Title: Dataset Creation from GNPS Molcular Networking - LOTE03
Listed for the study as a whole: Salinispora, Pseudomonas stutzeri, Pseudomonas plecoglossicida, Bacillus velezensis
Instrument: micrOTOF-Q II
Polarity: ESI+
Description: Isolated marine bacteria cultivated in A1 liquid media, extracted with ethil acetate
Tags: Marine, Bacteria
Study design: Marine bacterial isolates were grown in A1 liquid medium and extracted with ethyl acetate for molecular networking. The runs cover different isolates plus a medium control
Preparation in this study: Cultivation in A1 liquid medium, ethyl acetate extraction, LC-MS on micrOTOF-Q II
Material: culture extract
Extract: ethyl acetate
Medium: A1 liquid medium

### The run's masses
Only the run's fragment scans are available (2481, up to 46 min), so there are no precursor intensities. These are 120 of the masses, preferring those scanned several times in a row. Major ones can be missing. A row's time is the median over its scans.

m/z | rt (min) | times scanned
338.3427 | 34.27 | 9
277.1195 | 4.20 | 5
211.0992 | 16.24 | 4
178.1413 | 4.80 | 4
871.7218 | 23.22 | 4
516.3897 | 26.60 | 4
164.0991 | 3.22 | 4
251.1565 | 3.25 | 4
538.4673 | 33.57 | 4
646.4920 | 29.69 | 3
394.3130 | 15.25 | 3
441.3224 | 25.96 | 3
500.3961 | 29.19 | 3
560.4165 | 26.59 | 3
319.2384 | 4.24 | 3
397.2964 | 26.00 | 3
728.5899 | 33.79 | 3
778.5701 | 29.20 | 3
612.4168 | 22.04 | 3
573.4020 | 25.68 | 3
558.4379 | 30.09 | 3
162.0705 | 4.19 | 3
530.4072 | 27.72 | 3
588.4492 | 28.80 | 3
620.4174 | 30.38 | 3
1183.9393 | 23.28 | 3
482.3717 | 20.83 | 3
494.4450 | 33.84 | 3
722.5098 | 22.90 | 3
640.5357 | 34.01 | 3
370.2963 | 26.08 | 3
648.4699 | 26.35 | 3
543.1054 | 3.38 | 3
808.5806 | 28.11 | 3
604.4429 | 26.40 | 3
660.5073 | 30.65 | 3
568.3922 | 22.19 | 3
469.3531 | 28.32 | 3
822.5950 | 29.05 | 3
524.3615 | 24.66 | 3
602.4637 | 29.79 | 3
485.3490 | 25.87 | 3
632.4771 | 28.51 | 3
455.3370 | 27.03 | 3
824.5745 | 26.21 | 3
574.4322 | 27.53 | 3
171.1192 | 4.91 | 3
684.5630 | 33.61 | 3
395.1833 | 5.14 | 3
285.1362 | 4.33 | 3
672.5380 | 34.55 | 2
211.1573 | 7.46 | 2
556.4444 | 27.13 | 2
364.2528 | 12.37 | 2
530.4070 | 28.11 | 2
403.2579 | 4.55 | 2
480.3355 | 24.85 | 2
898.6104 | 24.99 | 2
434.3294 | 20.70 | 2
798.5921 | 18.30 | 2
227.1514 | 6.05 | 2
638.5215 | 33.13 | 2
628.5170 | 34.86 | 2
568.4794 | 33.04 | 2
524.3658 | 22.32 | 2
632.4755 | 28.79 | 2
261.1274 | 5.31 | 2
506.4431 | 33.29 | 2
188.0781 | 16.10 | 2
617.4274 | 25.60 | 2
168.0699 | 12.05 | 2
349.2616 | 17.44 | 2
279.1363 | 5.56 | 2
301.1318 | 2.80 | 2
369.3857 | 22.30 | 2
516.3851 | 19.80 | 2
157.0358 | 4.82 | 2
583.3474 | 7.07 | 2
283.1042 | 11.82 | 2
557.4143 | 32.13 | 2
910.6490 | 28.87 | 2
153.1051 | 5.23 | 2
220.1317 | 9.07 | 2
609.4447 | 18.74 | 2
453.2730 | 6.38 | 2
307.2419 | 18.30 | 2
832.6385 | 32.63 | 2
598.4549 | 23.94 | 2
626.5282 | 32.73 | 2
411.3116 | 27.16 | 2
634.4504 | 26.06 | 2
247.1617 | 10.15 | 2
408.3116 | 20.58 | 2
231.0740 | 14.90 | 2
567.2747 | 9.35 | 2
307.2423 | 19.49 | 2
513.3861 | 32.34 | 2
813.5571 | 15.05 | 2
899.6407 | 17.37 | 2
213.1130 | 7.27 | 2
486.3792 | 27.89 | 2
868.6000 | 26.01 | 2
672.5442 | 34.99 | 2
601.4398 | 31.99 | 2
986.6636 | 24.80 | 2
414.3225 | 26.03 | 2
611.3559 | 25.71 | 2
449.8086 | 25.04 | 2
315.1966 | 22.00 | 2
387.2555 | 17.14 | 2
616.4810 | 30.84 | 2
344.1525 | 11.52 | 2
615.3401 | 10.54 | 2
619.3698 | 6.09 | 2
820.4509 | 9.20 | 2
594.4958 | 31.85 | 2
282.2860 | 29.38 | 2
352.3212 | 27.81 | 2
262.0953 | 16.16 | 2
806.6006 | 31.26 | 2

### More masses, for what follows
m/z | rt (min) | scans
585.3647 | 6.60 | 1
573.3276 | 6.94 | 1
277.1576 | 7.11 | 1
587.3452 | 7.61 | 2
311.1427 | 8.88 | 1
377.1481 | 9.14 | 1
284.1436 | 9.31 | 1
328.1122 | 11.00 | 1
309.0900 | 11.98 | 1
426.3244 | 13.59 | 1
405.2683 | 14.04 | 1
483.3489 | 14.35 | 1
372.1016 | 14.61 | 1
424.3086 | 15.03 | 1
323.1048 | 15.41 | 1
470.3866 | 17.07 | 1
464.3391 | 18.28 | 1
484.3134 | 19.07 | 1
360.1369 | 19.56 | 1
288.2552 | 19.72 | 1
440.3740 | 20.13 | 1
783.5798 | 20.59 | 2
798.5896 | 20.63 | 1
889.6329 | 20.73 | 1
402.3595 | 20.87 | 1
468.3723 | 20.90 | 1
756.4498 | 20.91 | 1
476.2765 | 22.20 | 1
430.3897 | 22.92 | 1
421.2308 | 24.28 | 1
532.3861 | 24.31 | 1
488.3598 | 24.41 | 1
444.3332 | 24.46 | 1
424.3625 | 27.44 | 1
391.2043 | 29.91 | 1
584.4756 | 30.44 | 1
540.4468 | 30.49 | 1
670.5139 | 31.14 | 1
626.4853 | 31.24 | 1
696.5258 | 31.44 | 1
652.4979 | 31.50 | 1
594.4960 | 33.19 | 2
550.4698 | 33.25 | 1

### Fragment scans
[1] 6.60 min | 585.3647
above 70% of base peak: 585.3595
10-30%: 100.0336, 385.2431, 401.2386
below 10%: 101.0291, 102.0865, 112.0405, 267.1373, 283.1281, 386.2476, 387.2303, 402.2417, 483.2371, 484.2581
[M+H]+ of C27H48N6O8; best candidate, uncertain: dehydroxynocardamine, O=C1CCC(O)=NCCCCCN=C(O)CCC(O)=NCCCCCN(O)C(=O)CCC(O)=NCCCCCN1O.
Assigned peaks: m/z 112.0405 C5H6NO2+ | m/z 585.3595 precursor
Possible structures for C27H48N6O8 [M+H]+ (probability): dehydroxynocardamine, O=C1CCC(O)=NCCCCCN=C(O)CCC(O)=NCCCCCN(O)C(=O)CCC(O)=NCCCCCN1O, p=0.60 | not listed, p=0.40

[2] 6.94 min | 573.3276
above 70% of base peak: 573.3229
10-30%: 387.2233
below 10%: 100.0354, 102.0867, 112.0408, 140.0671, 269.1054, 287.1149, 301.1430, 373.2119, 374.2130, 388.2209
Likely O=C1CCC(=O)N(O)CCCCCNC(=O)CCC(=O)N(O)CCCCNC(=O)CCC(=O)N(O)CCCCN1 (C25H44N6O9, [M+H]+).
Assigned peaks: m/z 112.0408 C5H6NO2+ | m/z 373.2119 C16H29N4O6+ | m/z 388.2209 C16H30N5O6+ | m/z 573.3229 precursor
Possible structures for C25H44N6O9 [M+H]+ (probability): O=C1CCC(=O)N(O)CCCCCNC(=O)CCC(=O)N(O)CCCCNC(=O)CCC(=O)N(O)CCCCN1, p=0.77 | not listed, p=0.23

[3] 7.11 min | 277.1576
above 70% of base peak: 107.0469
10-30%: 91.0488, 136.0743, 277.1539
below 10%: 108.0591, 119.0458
Likely Cyclo(Tyr-Leu), CC(C)CC1NC(=O)C(Cc2ccc(O)cc2)NC1=O or a close isomer (C15H20N2O3, [M+H]+). Likely class: Carboxylic acids and derivatives.
Assigned peaks: m/z 91.0488 C2H7N2O2+ | m/z 107.0469 C2H7N2O3+ | m/z 119.0458 C3H7N2O3+ | m/z 136.0743 C8H10NO+ | m/z 277.1539 precursor
Possible structures for C15H20N2O3 [M+H]+ (probability): Cyclo(Tyr-Leu), CC(C)CC1NC(=O)C(Cc2ccc(O)cc2)NC1=O, p=0.28 | CCC(C)C1NC(=O)C(Cc2ccc(O)cc2)NC1=O, p=0.14 | not listed, p=0.58

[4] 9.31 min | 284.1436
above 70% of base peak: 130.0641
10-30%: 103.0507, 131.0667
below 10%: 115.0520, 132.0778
Tentatively cyclo(L-Trp-L-Pro), O=C1NC(Cc2c[nH]c3ccccc23)C(=O)N2CCCC12 or a related isomer (C16H17N3O2, [M+H]+).
Assigned peaks: m/z 103.0507 C3H7N2O2+ | m/z 115.0520 C4H7N2O2+ | m/z 130.0641 C9H8N+ | m/z 132.0778 C4H10N3O2+
Possible structures for C16H17N3O2 [M+H]+ (probability): cyclo(L-Trp-L-Pro), O=C1NC(Cc2c[nH]c3ccccc23)C(=O)N2CCCC12, p=0.40 | not listed, p=0.60

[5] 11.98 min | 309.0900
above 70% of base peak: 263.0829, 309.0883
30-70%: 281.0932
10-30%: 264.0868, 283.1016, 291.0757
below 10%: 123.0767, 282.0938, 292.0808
Likely Flazin, O=C(O)c1cc2c([nH]c3ccccc32)c(-c2ccc(CO)o2)n1 (C17H12N2O4, [M+H]+).
Assigned peaks: m/z 263.0829 C16H11N2O2+ (loss of CH2O2) | m/z 281.0932 C16H13N2O3+ (loss of CO) | m/z 291.0757 C17H11N2O3+ (loss of H2O) | m/z 309.0883 precursor
Possible structures for C17H12N2O4 [M+H]+ (probability): Flazin, O=C(O)c1cc2c([nH]c3ccccc32)c(-c2ccc(CO)o2)n1, p=0.73 | not listed, p=0.27

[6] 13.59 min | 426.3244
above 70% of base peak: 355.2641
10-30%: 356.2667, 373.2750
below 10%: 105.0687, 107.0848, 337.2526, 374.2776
C24H40O5, [M+NH4]+: cholic acid or an isomer (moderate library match). CC(CCC(=O)O)C1CCC2C3C(O)CC4CC(O)CCC4(C)C3CC(O)C12C. Compound class: Steroids and steroid derivatives.
Assigned peaks: m/z 337.2526 C24H33O+ | m/z 355.2641 C24H35O2+ | m/z 373.2750 C24H37O3+ (loss of 2 H2O + NH3)

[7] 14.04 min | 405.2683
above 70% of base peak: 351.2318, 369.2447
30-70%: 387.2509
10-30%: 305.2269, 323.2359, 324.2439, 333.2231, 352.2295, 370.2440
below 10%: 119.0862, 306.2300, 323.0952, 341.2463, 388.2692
Tentatively 3a-7,12-diketo-cholanic-acid, CC(CCC(=O)O)C1CCC2C3C(=O)CC4CC(O)CCC4(C)C3CC(=O)C12C or a related isomer (C24H36O5, [M+H]+). Likely class: Steroids and steroid derivatives.
Assigned peaks: m/z 119.0862 C9H11+ | m/z 305.2269 C23H29+ | m/z 323.2359 C23H31O+ | m/z 333.2231 C24H29O+ | m/z 341.2463 C23H33O2+ (loss of CH2O2 + H2O) | m/z 351.2318 C24H31O2+ (loss of 3 H2O) | m/z 369.2447 C24H33O3+ (loss of 2 H2O) | m/z 387.2509 C24H35O4+ (loss of H2O)
Possible structures for C24H36O5 [M+H]+ (probability): 3a-7,12-diketo-cholanic-acid, CC(CCC(=O)O)C1CCC2C3C(=O)CC4CC(O)CCC4(C)C3CC(=O)C12C, p=0.31 | 3alpha,11-Dihydroxy-12-oxo-5beta-chol-9(11)-en-24-oic Acid, CC(CCC(=O)O)C1CCC2C3CCC4CC(O)CCC4(C)C3=C(O)C(=O)C12C, p=0.07 | not listed, p=0.62

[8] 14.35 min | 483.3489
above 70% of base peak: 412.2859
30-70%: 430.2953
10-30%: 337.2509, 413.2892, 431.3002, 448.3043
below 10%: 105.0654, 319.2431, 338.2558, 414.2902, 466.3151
glycocholic acid, CC(CCC(=O)NCC(=O)O)C1CCC2C3C(O)CC4CC(O)CCC4(C)C3CC(O)C12C or a close isomer (C26H43NO6, [M+NH4]+). Likely class: Steroids and steroid derivatives.
Assigned peaks: m/z 105.0654 C3H9N2O2+ | m/z 319.2431 C24H31+ | m/z 412.2859 C26H38NO3+ | m/z 430.2953 C26H40NO4+ (loss of 2 H2O + NH3) | m/z 448.3043 C26H42NO5+ (loss of H2O + NH3) | m/z 466.3151 C26H44NO6+ (loss of NH3)
Possible structures for C26H43NO6 [M+NH4]+ (probability): glycocholic acid, CC(CCC(=O)NCC(=O)O)C1CCC2C3C(O)CC4CC(O)CCC4(C)C3CC(O)C12C, p=0.36 | CC(CCC(=O)NCC(=O)O)C1CCC2C3(O)CCC4CC(O)CCC4(C)C3CC(O)C12C, p=0.15 | glycohyocholic acid, CC(CCC(=O)NCC(=O)O)C1CCC2C3C(O)C(O)C4CC(O)CCC4(C)C3CCC12C, p=0.13 | CC(CCC(=O)NCC(=O)O)C1CCC2C3CC(O)C4CC(O)CCC4(C)C3CC(O)C12C, p=0.12 | not listed, p=0.24

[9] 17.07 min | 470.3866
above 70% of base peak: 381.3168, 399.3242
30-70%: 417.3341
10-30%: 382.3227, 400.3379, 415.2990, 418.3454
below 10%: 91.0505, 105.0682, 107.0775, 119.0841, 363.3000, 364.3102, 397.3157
Tentatively 5beta-Bufol, CC(CCCC(C)(O)CO)C1CCC2C3C(O)CC4CC(O)CCC4(C)C3CC(O)C12C or a related isomer (C27H48O5, [M+NH4]+). Likely class: Steroids and steroid derivatives.
Assigned peaks: m/z 105.0682 C8H9+ | m/z 119.0841 C9H11+ | m/z 364.3102 C19H42NO5+ | m/z 381.3168 C27H41O+ | m/z 399.3242 C27H43O2+ | m/z 417.3341 C27H45O3+ (loss of 2 H2O + NH3)
Possible structures for C27H48O5 [M+NH4]+ (probability): 5beta-Bufol, CC(CCCC(C)(O)CO)C1CCC2C3C(O)CC4CC(O)CCC4(C)C3CC(O)C12C, p=0.14 | 5alpha-cholestan-3beta,6alpha,8beta,15alpha,24S-triol, CC(C)C(O)CCC(C)C1CC(O)C2C1(C)CCC1C3(C)CCC(O)CC3C(O)CC12O, p=0.06 | 5b-Cholestane-3a,7a,12a,24,25-pentol, CC(CCC(O)C(C)(C)O)C1CCC2C3C(O)CC4CC(O)CCC4(C)C3CC(O)C12C, p=0.06 | 5b-Cholestane-3a,7a,12a,23R,25-pentol, CC(CC(O)CC(C)(C)O)C1CCC2C3C(O)CC4CC(O)CCC4(C)C3CC(O)C12C, p=0.04 | CC(C)C(O)CCC(C)C1CC(O)C2C3C(O)C(O)C4CC(O)CCC4(C)C3CCC12C, p=0.04 | not listed, p=0.66

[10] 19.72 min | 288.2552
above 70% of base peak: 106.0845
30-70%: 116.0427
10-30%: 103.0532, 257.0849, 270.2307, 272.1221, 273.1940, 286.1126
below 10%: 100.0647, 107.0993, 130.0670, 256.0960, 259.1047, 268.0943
Tentatively Lauryl diethanolamide, CCCCCCCCCCCC(=O)N(CCO)CCO or a related isomer (C16H33NO3, [M+H]+). Likely class: Fatty Acyls. A better scan would help confirm this.
Assigned peaks: m/z 103.0532 C8H7+ | m/z 106.0845 C4H12NO2+
Possible structures for C16H33NO3 [M+H]+ (probability): Lauryl diethanolamide, CCCCCCCCCCCC(=O)N(CCO)CCO, p=0.31 | N-(1,3-dihydroxybutan-2-yl)dodecanamide, CCCCCCCCCCCC(=O)NC(CO)C(C)O, p=0.03 | not listed, p=0.66

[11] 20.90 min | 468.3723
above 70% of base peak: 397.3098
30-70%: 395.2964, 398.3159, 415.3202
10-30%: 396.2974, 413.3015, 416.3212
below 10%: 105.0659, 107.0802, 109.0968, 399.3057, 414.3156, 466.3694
Tentatively trihydroxycholestanoic acid, CC(CCCC(C)C1CCC2C3C(O)CC4CC(O)CCC4(C)C3CC(O)C12C)C(=O)O or a related isomer (C27H46O5, [M+NH4]+). Likely class: Steroids and steroid derivatives.
Assigned peaks: m/z 397.3098 C27H41O2+ | m/z 415.3202 C27H43O3+ (loss of 2 H2O + NH3)

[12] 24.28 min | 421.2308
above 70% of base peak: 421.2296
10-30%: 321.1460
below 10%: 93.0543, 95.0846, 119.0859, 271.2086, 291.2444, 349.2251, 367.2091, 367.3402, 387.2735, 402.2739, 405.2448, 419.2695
Likely Tri(butoxyethyl)phosphate, CCCCOCCOP(=O)(OCCOCCCC)OCCOCCCC (C18H39O7P, [M+Na]+). A better scan would help confirm this.
Assigned peaks: m/z 93.0543 C3H9O3+ | m/z 119.0859 C9H11+ | m/z 321.1460 C12H27NaO6P+ | m/z 421.2296 precursor
Possible structures for C18H39O7P [M+Na]+ (probability): Tri(butoxyethyl)phosphate, CCCCOCCOP(=O)(OCCOCCCC)OCCOCCCC, p=0.86 | not listed, p=0.14

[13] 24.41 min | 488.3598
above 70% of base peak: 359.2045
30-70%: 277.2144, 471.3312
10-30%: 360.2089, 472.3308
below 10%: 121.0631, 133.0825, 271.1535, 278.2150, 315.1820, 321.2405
Likely CC(C)(C)CC(C)(C)c1ccc(OCCOCCOCCOCCOCCOCCO)cc1 (C26H46O7, [M+NH4]+). Likely class: Benzene and substituted derivatives.
Assigned peaks: m/z 121.0631 C8H9O+ | m/z 271.1535 C14H23O5+ | m/z 315.1820 C16H27O6+ | m/z 359.2045 C18H31O7+ | m/z 471.3312 C26H47O7+ (loss of NH3) | m/z 472.3308 C25H46NO7+ (loss of CH4)
Possible structures for C26H46O7 [M+NH4]+ (probability): CC(C)(C)CC(C)(C)c1ccc(OCCOCCOCCOCCOCCOCCO)cc1, p=0.74 | not listed, p=0.26

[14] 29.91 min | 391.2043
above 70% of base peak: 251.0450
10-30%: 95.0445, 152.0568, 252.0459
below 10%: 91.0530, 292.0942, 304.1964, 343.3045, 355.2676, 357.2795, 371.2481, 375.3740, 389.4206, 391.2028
Likely Isodecyl diphenyl phosphate, CC(C)CCCCCCCOP(=O)(Oc1ccccc1)Oc1ccccc1 or a close isomer (C22H31O4P, [M+H]+). Likely class: Organic phosphoric acids and derivatives.
Assigned peaks: m/z 91.0530 C7H7+ | m/z 251.0450 C12H12O4P+ | m/z 391.2028 precursor
Possible structures for C22H31O4P [M+H]+ (probability): Isodecyl diphenyl phosphate, CC(C)CCCCCCCOP(=O)(Oc1ccccc1)Oc1ccccc1, p=0.43 | decyl diphenyl phosphate, CCCCCCCCCCOP(=O)(Oc1ccccc1)Oc1ccccc1, p=0.11 | 3,7-dimethyloctyl diphenyl phosphate, CC(C)CCCC(C)CCOP(=O)(Oc1ccccc1)Oc1ccccc1, p=0.03 | not listed, p=0.43

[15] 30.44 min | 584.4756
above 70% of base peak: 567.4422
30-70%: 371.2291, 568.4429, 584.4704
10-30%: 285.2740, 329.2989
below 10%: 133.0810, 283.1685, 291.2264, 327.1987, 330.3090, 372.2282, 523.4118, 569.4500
Tentatively CCCCCCCCCCCCCCOCCOCCOCCOCCOCCOCCOCCOCCO or a related isomer (C30H62O9, [M+NH4]+). Likely class: Organooxygen compounds.
Assigned peaks: m/z 327.1987 C14H31O8+ | m/z 371.2291 C16H35O9+ | m/z 567.4422 C30H63O9+ (loss of NH3) | m/z 584.4704 precursor

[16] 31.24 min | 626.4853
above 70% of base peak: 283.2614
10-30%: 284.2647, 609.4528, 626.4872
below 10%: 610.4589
Likely CCCCCCCCCCCCCCCC(=O)OCCOCCOCCOCCOCCOCCOCCOCCO or a close isomer (C32H64O10, [M+NH4]+).
Assigned peaks: m/z 283.2614 C18H35O2+ | m/z 609.4528 C32H65O10+ (loss of NH3) | m/z 626.4872 precursor

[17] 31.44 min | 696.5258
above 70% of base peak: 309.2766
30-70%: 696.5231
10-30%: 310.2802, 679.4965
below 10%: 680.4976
Tentatively CCCCCCCCC=CCCCCCCCC(=O)OCCOCCOCCOCCOCCOCCOCCOCCOCCO or a related isomer (C36H70O11, [M+NH4]+). Likely class: Fatty Acyls.
Assigned peaks: m/z 309.2766 C20H37O2+ | m/z 679.4965 C36H71O11+ (loss of NH3) | m/z 680.4976 C35H70NO11+ (loss of CH4) | m/z 696.5231 precursor

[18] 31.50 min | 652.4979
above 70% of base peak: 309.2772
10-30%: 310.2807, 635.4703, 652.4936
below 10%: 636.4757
Tentatively CCCCCCCCC=CCCCCCCCC(=O)OCCOCCOCCOCCOCCOCCOCCOCCO or a related isomer (C34H66O10, [M+NH4]+). Likely class: Fatty Acyls.
Assigned peaks: m/z 309.2772 C20H37O2+ | m/z 635.4703 C34H67O10+ (loss of NH3) | m/z 652.4936 precursor

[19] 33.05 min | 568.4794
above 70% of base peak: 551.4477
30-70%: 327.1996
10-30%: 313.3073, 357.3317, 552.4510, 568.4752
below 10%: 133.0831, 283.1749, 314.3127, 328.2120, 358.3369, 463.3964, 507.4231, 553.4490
Tentatively CCCCCCCCCCCCCCCCOCCOCCOCCOCCOCCOCCOCCO or a related isomer (C30H62O8, [M+NH4]+). Likely class: Organooxygen compounds.
Assigned peaks: m/z 283.1749 C12H27O7+ | m/z 327.1996 C14H31O8+ | m/z 463.3964 C26H55O6+ | m/z 507.4231 C28H59O7+ (loss of C2H7NO) | m/z 551.4477 C30H63O8+ (loss of NH3) | m/z 568.4752 precursor

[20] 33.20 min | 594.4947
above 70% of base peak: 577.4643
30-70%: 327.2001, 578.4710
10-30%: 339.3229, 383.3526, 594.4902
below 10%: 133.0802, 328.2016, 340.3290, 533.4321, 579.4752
Tentatively CCCCCCCCC=CCCCCCCCCOCCOCCOCCOCCOCCOCCOCCO or a related isomer (C32H64O8, [M+NH4]+).
Assigned peaks: m/z 327.2001 C14H31O8+ | m/z 577.4643 C32H65O8+ (loss of NH3) | m/z 594.4902 precursor

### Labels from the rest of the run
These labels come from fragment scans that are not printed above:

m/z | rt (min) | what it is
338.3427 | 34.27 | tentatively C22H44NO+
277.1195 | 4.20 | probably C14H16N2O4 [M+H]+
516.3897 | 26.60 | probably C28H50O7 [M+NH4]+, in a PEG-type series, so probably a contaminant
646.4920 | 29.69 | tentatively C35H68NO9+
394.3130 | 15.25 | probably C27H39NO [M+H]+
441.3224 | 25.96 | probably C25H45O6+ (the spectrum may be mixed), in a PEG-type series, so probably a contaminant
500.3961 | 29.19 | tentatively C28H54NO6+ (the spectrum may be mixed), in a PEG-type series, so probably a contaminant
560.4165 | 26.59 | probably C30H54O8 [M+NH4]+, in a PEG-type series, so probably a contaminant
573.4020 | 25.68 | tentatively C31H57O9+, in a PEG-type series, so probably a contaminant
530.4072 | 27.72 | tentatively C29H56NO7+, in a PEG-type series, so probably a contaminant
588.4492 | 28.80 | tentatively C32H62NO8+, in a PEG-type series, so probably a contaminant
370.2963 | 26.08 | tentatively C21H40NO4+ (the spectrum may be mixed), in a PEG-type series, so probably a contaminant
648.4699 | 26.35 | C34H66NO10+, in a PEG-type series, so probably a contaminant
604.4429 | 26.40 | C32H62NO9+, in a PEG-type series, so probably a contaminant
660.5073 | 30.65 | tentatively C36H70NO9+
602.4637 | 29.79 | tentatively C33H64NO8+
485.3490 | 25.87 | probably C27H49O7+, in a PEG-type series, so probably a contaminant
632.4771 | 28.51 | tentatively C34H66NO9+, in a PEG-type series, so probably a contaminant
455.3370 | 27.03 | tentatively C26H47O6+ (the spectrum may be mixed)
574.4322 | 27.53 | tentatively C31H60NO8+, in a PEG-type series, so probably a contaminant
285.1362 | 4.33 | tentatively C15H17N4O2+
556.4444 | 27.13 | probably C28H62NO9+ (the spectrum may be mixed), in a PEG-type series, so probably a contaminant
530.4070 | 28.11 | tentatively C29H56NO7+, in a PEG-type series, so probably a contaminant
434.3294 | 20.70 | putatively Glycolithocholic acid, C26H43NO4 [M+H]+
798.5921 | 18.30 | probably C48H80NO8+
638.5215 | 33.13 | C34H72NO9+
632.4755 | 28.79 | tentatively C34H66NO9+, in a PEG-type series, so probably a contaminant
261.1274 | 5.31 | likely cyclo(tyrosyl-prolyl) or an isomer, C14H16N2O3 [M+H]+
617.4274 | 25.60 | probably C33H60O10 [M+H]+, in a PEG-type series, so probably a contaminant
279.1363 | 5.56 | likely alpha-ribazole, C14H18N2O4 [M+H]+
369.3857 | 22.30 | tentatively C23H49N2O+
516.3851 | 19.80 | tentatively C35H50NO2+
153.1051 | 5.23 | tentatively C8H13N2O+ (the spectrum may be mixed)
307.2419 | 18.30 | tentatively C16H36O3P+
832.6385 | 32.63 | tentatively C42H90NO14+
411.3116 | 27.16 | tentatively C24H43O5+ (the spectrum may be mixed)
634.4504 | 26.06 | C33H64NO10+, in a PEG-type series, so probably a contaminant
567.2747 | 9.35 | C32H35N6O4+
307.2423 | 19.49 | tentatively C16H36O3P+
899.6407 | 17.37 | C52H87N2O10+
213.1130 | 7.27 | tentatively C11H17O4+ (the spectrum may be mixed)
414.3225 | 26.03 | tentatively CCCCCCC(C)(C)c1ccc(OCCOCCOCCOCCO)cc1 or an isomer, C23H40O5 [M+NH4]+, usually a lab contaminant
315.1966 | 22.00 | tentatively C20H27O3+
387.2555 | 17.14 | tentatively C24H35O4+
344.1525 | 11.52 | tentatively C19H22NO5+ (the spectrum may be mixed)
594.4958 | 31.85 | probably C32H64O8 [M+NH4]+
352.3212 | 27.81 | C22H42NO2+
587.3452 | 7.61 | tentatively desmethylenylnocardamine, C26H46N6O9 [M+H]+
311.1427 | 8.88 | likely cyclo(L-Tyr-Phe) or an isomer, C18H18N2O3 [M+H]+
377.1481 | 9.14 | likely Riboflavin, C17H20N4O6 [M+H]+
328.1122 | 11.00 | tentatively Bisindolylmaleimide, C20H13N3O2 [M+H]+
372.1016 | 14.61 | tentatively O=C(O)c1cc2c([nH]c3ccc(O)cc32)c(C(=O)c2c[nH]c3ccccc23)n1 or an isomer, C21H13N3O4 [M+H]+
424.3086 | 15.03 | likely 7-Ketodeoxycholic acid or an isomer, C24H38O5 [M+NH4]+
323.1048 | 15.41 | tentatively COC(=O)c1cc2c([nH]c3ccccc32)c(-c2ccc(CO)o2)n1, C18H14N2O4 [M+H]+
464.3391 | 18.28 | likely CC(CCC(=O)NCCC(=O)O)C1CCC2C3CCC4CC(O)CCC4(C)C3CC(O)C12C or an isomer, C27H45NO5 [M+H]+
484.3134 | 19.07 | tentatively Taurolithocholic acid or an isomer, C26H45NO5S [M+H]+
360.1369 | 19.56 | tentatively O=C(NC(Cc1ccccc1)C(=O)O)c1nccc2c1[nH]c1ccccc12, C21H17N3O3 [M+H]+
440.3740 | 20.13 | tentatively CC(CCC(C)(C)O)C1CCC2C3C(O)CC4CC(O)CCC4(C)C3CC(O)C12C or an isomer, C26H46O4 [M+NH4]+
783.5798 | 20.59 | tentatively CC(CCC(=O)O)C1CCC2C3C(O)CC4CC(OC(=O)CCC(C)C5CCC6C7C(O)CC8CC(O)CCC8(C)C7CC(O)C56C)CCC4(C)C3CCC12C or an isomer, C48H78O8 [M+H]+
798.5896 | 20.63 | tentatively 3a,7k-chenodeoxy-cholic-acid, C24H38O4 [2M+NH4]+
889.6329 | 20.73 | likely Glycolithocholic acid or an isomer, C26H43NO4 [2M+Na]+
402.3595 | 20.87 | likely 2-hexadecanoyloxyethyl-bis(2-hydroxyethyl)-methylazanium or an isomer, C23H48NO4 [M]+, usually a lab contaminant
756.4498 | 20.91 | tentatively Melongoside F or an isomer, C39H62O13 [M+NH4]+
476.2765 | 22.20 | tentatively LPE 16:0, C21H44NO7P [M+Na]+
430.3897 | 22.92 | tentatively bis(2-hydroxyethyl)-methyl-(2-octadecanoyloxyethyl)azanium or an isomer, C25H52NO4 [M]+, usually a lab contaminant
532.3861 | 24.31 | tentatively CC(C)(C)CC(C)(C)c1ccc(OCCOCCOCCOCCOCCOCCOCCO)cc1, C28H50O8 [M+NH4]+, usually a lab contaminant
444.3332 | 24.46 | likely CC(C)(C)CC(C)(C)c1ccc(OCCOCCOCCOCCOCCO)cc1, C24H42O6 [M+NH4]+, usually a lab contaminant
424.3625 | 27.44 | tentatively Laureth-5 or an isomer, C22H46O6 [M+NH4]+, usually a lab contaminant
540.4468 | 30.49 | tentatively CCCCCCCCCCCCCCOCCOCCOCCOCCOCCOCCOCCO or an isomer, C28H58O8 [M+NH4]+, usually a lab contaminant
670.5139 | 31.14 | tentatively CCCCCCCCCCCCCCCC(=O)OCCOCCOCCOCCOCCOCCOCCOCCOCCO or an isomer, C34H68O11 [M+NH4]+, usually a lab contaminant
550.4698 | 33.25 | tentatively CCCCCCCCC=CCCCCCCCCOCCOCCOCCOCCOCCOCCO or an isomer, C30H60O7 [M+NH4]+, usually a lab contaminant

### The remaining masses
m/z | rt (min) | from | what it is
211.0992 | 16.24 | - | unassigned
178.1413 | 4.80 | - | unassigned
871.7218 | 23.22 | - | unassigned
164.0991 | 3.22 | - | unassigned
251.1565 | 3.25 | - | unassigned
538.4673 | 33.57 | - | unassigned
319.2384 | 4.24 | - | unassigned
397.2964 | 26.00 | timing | probably [M+H]+ of the molecule that gives 414.3225 (tentatively CCCCCCC(C)(C)c1ccc(OCCOCCOCCOCCO)cc1 or an isomer), usually a lab contaminant
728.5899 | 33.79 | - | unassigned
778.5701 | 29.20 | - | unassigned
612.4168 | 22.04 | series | probably a PEG-type polymer or detergent, one of a series with steps of C2H4O
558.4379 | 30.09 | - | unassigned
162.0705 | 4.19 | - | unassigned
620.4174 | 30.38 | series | probably a PEG-type polymer or detergent, one of a series with steps of C2H4O
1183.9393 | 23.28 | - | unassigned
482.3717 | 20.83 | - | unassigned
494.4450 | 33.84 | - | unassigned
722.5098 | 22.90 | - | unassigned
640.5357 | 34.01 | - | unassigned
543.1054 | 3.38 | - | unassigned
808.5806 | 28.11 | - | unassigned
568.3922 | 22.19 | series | probably a PEG-type polymer or detergent, one of a series with steps of C2H4O
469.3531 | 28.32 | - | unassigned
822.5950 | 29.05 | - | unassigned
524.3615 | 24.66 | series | probably a PEG-type polymer or detergent, one of a series with steps of C2H4O
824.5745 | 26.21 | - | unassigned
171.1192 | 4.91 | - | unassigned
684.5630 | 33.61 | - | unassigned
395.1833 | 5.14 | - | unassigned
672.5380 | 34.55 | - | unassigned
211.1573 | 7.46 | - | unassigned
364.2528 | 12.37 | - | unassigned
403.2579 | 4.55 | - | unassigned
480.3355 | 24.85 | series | probably a PEG-type polymer or detergent, one of a series with steps of C2H4O
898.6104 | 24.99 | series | probably a PEG-type polymer or detergent, one of a series with steps of C2H4O
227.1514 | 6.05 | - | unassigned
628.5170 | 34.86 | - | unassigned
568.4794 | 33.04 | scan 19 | tentatively CCCCCCCCCCCCCCCCOCCOCCOCCOCCOCCOCCOCCO or an isomer, C30H62O8 [M+NH4]+, usually a lab contaminant
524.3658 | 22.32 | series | probably a PEG-type polymer or detergent, one of a series with steps of C2H4O
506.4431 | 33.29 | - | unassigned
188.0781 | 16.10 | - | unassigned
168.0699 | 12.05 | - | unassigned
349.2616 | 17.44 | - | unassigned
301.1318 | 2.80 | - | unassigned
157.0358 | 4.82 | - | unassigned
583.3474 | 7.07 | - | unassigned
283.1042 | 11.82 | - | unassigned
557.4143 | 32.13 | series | probably a PEG-type polymer or detergent, one of a series with steps of C2H4O
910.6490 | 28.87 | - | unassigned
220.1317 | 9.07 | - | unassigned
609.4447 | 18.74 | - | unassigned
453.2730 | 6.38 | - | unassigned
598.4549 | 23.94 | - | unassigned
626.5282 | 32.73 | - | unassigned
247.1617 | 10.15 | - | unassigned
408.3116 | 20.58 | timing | probably [M+NH4]+ of the molecule that gives 798.5896 (tentatively 3a,7k-chenodeoxy-cholic-acid)
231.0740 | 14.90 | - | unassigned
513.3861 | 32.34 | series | probably a PEG-type polymer or detergent, one of a series with steps of C2H4O
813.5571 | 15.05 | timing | probably [2M+H]+ of the molecule that gives 424.3086 (likely 7-Ketodeoxycholic acid or an isomer)
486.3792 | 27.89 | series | probably a PEG-type polymer or detergent, one of a series with steps of C2H4O
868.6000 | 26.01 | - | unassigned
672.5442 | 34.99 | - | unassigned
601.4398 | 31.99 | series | probably a PEG-type polymer or detergent, one of a series with steps of C2H4O
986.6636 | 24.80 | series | probably a PEG-type polymer or detergent, one of a series with steps of C2H4O
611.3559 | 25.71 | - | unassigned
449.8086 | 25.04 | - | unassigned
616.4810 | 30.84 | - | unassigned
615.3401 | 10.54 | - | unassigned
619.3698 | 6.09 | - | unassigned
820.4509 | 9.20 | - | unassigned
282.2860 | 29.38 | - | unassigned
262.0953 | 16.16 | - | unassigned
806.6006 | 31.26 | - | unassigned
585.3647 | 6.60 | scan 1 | tentatively dehydroxynocardamine, C27H48N6O8 [M+H]+
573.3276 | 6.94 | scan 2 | likely O=C1CCC(=O)N(O)CCCCCNC(=O)CCC(=O)N(O)CCCCNC(=O)CCC(=O)N(O)CCCCN1, C25H44N6O9 [M+H]+
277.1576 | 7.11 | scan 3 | likely Cyclo(Tyr-Leu) or an isomer, C15H20N2O3 [M+H]+
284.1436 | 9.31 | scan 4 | tentatively cyclo(L-Trp-L-Pro) or an isomer, C16H17N3O2 [M+H]+
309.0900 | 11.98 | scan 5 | likely Flazin, C17H12N2O4 [M+H]+
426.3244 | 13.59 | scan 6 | tentatively cholic acid or an isomer, C24H40O5 [M+NH4]+
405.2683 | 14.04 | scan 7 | tentatively 3a-7,12-diketo-cholanic-acid or an isomer, C24H36O5 [M+H]+
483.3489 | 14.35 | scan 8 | glycocholic acid or an isomer, C26H43NO6 [M+NH4]+
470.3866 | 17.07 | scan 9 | tentatively 5beta-Bufol or an isomer, C27H48O5 [M+NH4]+
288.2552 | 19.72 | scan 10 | tentatively Lauryl diethanolamide or an isomer, C16H33NO3 [M+H]+, usually a lab contaminant
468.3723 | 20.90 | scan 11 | tentatively trihydroxycholestanoic acid or an isomer, C27H46O5 [M+NH4]+
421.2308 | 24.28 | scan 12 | likely Tri(butoxyethyl)phosphate, C18H39O7P [M+Na]+, usually a lab contaminant
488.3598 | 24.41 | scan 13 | likely CC(C)(C)CC(C)(C)c1ccc(OCCOCCOCCOCCOCCOCCO)cc1, C26H46O7 [M+NH4]+, usually a lab contaminant
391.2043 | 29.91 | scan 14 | likely Isodecyl diphenyl phosphate or an isomer, C22H31O4P [M+H]+, usually a lab contaminant
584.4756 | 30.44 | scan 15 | tentatively CCCCCCCCCCCCCCOCCOCCOCCOCCOCCOCCOCCOCCO or an isomer, C30H62O9 [M+NH4]+, usually a lab contaminant
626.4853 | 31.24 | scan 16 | likely CCCCCCCCCCCCCCCC(=O)OCCOCCOCCOCCOCCOCCOCCOCCO or an isomer, C32H64O10 [M+NH4]+, usually a lab contaminant
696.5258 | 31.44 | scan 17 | tentatively CCCCCCCCC=CCCCCCCCC(=O)OCCOCCOCCOCCOCCOCCOCCOCCOCCO or an isomer, C36H70O11 [M+NH4]+, usually a lab contaminant
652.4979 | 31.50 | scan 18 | tentatively CCCCCCCCC=CCCCCCCCC(=O)OCCOCCOCCOCCOCCOCCOCCOCCO or an isomer, C34H66O10 [M+NH4]+, usually a lab contaminant
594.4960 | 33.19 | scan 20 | tentatively CCCCCCCCC=CCCCCCCCCOCCOCCOCCOCCOCCOCCOCCO or an isomer, C32H64O8 [M+NH4]+, usually a lab contaminant

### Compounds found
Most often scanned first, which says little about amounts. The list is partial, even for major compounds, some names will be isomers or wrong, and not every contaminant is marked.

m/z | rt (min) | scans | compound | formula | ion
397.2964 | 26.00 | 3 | tentatively CCCCCCC(C)(C)c1ccc(OCCOCCOCCOCCO)cc1 or an isomer, usually a lab contaminant | C23H40O5 | probably [M+H]+
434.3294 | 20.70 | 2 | putatively Glycolithocholic acid | C26H43NO4 | [M+H]+
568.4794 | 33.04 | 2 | tentatively CCCCCCCCCCCCCCCCOCCOCCOCCOCCOCCOCCOCCO or an isomer, usually a lab contaminant | C30H62O8 | [M+NH4]+
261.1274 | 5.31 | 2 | likely cyclo(tyrosyl-prolyl) or an isomer | C14H16N2O3 | [M+H]+
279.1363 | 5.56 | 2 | likely alpha-ribazole | C14H18N2O4 | [M+H]+
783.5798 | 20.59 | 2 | tentatively CC(CCC(=O)O)C1CCC2C3C(O)CC4CC(OC(=O)CCC(C)C5CCC6C7C(O)CC8CC(O)CCC8(C)C7CC(O)C56C)CCC4(C)C3CCC12C or an isomer | C48H78O8 | [M+H]+
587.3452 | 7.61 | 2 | tentatively desmethylenylnocardamine | C26H46N6O9 | [M+H]+
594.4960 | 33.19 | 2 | tentatively CCCCCCCCC=CCCCCCCCCOCCOCCOCCOCCOCCOCCOCCO or an isomer, usually a lab contaminant | C32H64O8 | [M+NH4]+
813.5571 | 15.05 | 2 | likely 7-Ketodeoxycholic acid or an isomer | C24H38O5 | probably [2M+H]+
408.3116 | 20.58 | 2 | tentatively 3a,7k-chenodeoxy-cholic-acid | C24H38O4 | probably [M+NH4]+
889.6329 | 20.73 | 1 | likely Glycolithocholic acid or an isomer | C26H43NO4 | [2M+Na]+
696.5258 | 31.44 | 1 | tentatively CCCCCCCCC=CCCCCCCCC(=O)OCCOCCOCCOCCOCCOCCOCCOCCOCCO or an isomer, usually a lab contaminant | C36H70O11 | [M+NH4]+
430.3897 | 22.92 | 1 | tentatively bis(2-hydroxyethyl)-methyl-(2-octadecanoyloxyethyl)azanium or an isomer, usually a lab contaminant | C25H52NO4 | [M]+
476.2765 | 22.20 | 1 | tentatively LPE 16:0 | C21H44NO7P | [M+Na]+
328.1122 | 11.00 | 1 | tentatively Bisindolylmaleimide | C20H13N3O2 | [M+H]+
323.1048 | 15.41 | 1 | tentatively COC(=O)c1cc2c([nH]c3ccccc32)c(-c2ccc(CO)o2)n1 | C18H14N2O4 | [M+H]+
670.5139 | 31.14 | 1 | tentatively CCCCCCCCCCCCCCCC(=O)OCCOCCOCCOCCOCCOCCOCCOCCOCCO or an isomer, usually a lab contaminant | C34H68O11 | [M+NH4]+
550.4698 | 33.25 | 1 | tentatively CCCCCCCCC=CCCCCCCCCOCCOCCOCCOCCOCCOCCO or an isomer, usually a lab contaminant | C30H60O7 | [M+NH4]+
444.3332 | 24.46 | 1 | likely CC(C)(C)CC(C)(C)c1ccc(OCCOCCOCCOCCOCCO)cc1, usually a lab contaminant | C24H42O6 | [M+NH4]+
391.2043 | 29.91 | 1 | likely Isodecyl diphenyl phosphate or an isomer, usually a lab contaminant | C22H31O4P | [M+H]+
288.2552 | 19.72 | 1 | tentatively Lauryl diethanolamide or an isomer, usually a lab contaminant | C16H33NO3 | [M+H]+
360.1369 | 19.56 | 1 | tentatively O=C(NC(Cc1ccccc1)C(=O)O)c1nccc2c1[nH]c1ccccc12 | C21H17N3O3 | [M+H]+
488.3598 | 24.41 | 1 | likely CC(C)(C)CC(C)(C)c1ccc(OCCOCCOCCOCCOCCOCCO)cc1, usually a lab contaminant | C26H46O7 | [M+NH4]+
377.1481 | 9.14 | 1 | likely Riboflavin | C17H20N4O6 | [M+H]+
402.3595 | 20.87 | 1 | likely 2-hexadecanoyloxyethyl-bis(2-hydroxyethyl)-methylazanium or an isomer, usually a lab contaminant | C23H48NO4 | [M]+
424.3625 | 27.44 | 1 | tentatively Laureth-5 or an isomer, usually a lab contaminant | C22H46O6 | [M+NH4]+
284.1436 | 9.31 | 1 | tentatively cyclo(L-Trp-L-Pro) or an isomer | C16H17N3O2 | [M+H]+
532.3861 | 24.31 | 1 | tentatively CC(C)(C)CC(C)(C)c1ccc(OCCOCCOCCOCCOCCOCCOCCO)cc1, usually a lab contaminant | C28H50O8 | [M+NH4]+
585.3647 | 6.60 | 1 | tentatively dehydroxynocardamine | C27H48N6O8 | [M+H]+
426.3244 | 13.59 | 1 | tentatively cholic acid or an isomer | C24H40O5 | [M+NH4]+
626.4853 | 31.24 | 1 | likely CCCCCCCCCCCCCCCC(=O)OCCOCCOCCOCCOCCOCCOCCOCCO or an isomer, usually a lab contaminant | C32H64O10 | [M+NH4]+
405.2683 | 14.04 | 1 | tentatively 3a-7,12-diketo-cholanic-acid or an isomer | C24H36O5 | [M+H]+
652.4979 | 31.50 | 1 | tentatively CCCCCCCCC=CCCCCCCCC(=O)OCCOCCOCCOCCOCCOCCOCCOCCO or an isomer, usually a lab contaminant | C34H66O10 | [M+NH4]+
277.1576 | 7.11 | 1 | likely Cyclo(Tyr-Leu) or an isomer | C15H20N2O3 | [M+H]+
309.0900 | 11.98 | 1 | likely Flazin | C17H12N2O4 | [M+H]+
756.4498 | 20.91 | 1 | tentatively Melongoside F or an isomer | C39H62O13 | [M+NH4]+
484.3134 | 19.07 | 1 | tentatively Taurolithocholic acid or an isomer | C26H45NO5S | [M+H]+
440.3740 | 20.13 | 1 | tentatively CC(CCC(C)(C)O)C1CCC2C3C(O)CC4CC(O)CCC4(C)C3CC(O)C12C or an isomer | C26H46O4 | [M+NH4]+
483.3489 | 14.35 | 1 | glycocholic acid or an isomer | C26H43NO6 | [M+NH4]+
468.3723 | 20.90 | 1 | tentatively trihydroxycholestanoic acid or an isomer | C27H46O5 | [M+NH4]+
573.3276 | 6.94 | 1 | likely O=C1CCC(=O)N(O)CCCCCNC(=O)CCC(=O)N(O)CCCCNC(=O)CCC(=O)N(O)CCCCN1 | C25H44N6O9 | [M+H]+
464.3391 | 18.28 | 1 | likely CC(CCC(=O)NCCC(=O)O)C1CCC2C3CCC4CC(O)CCC4(C)C3CC(O)C12C or an isomer | C27H45NO5 | [M+H]+
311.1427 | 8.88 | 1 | likely cyclo(L-Tyr-Phe) or an isomer | C18H18N2O3 | [M+H]+
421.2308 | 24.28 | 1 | likely Tri(butoxyethyl)phosphate, usually a lab contaminant | C18H39O7P | [M+Na]+
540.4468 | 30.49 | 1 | tentatively CCCCCCCCCCCCCCOCCOCCOCCOCCOCCOCCOCCO or an isomer, usually a lab contaminant | C28H58O8 | [M+NH4]+
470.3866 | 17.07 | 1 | tentatively 5beta-Bufol or an isomer | C27H48O5 | [M+NH4]+
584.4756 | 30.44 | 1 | tentatively CCCCCCCCCCCCCCOCCOCCOCCOCCOCCOCCOCCOCCO or an isomer, usually a lab contaminant | C30H62O9 | [M+NH4]+
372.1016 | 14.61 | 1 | tentatively O=C(O)c1cc2c([nH]c3ccc(O)cc32)c(C(=O)c2c[nH]c3ccccc23)n1 or an isomer | C21H13N3O4 | [M+H]+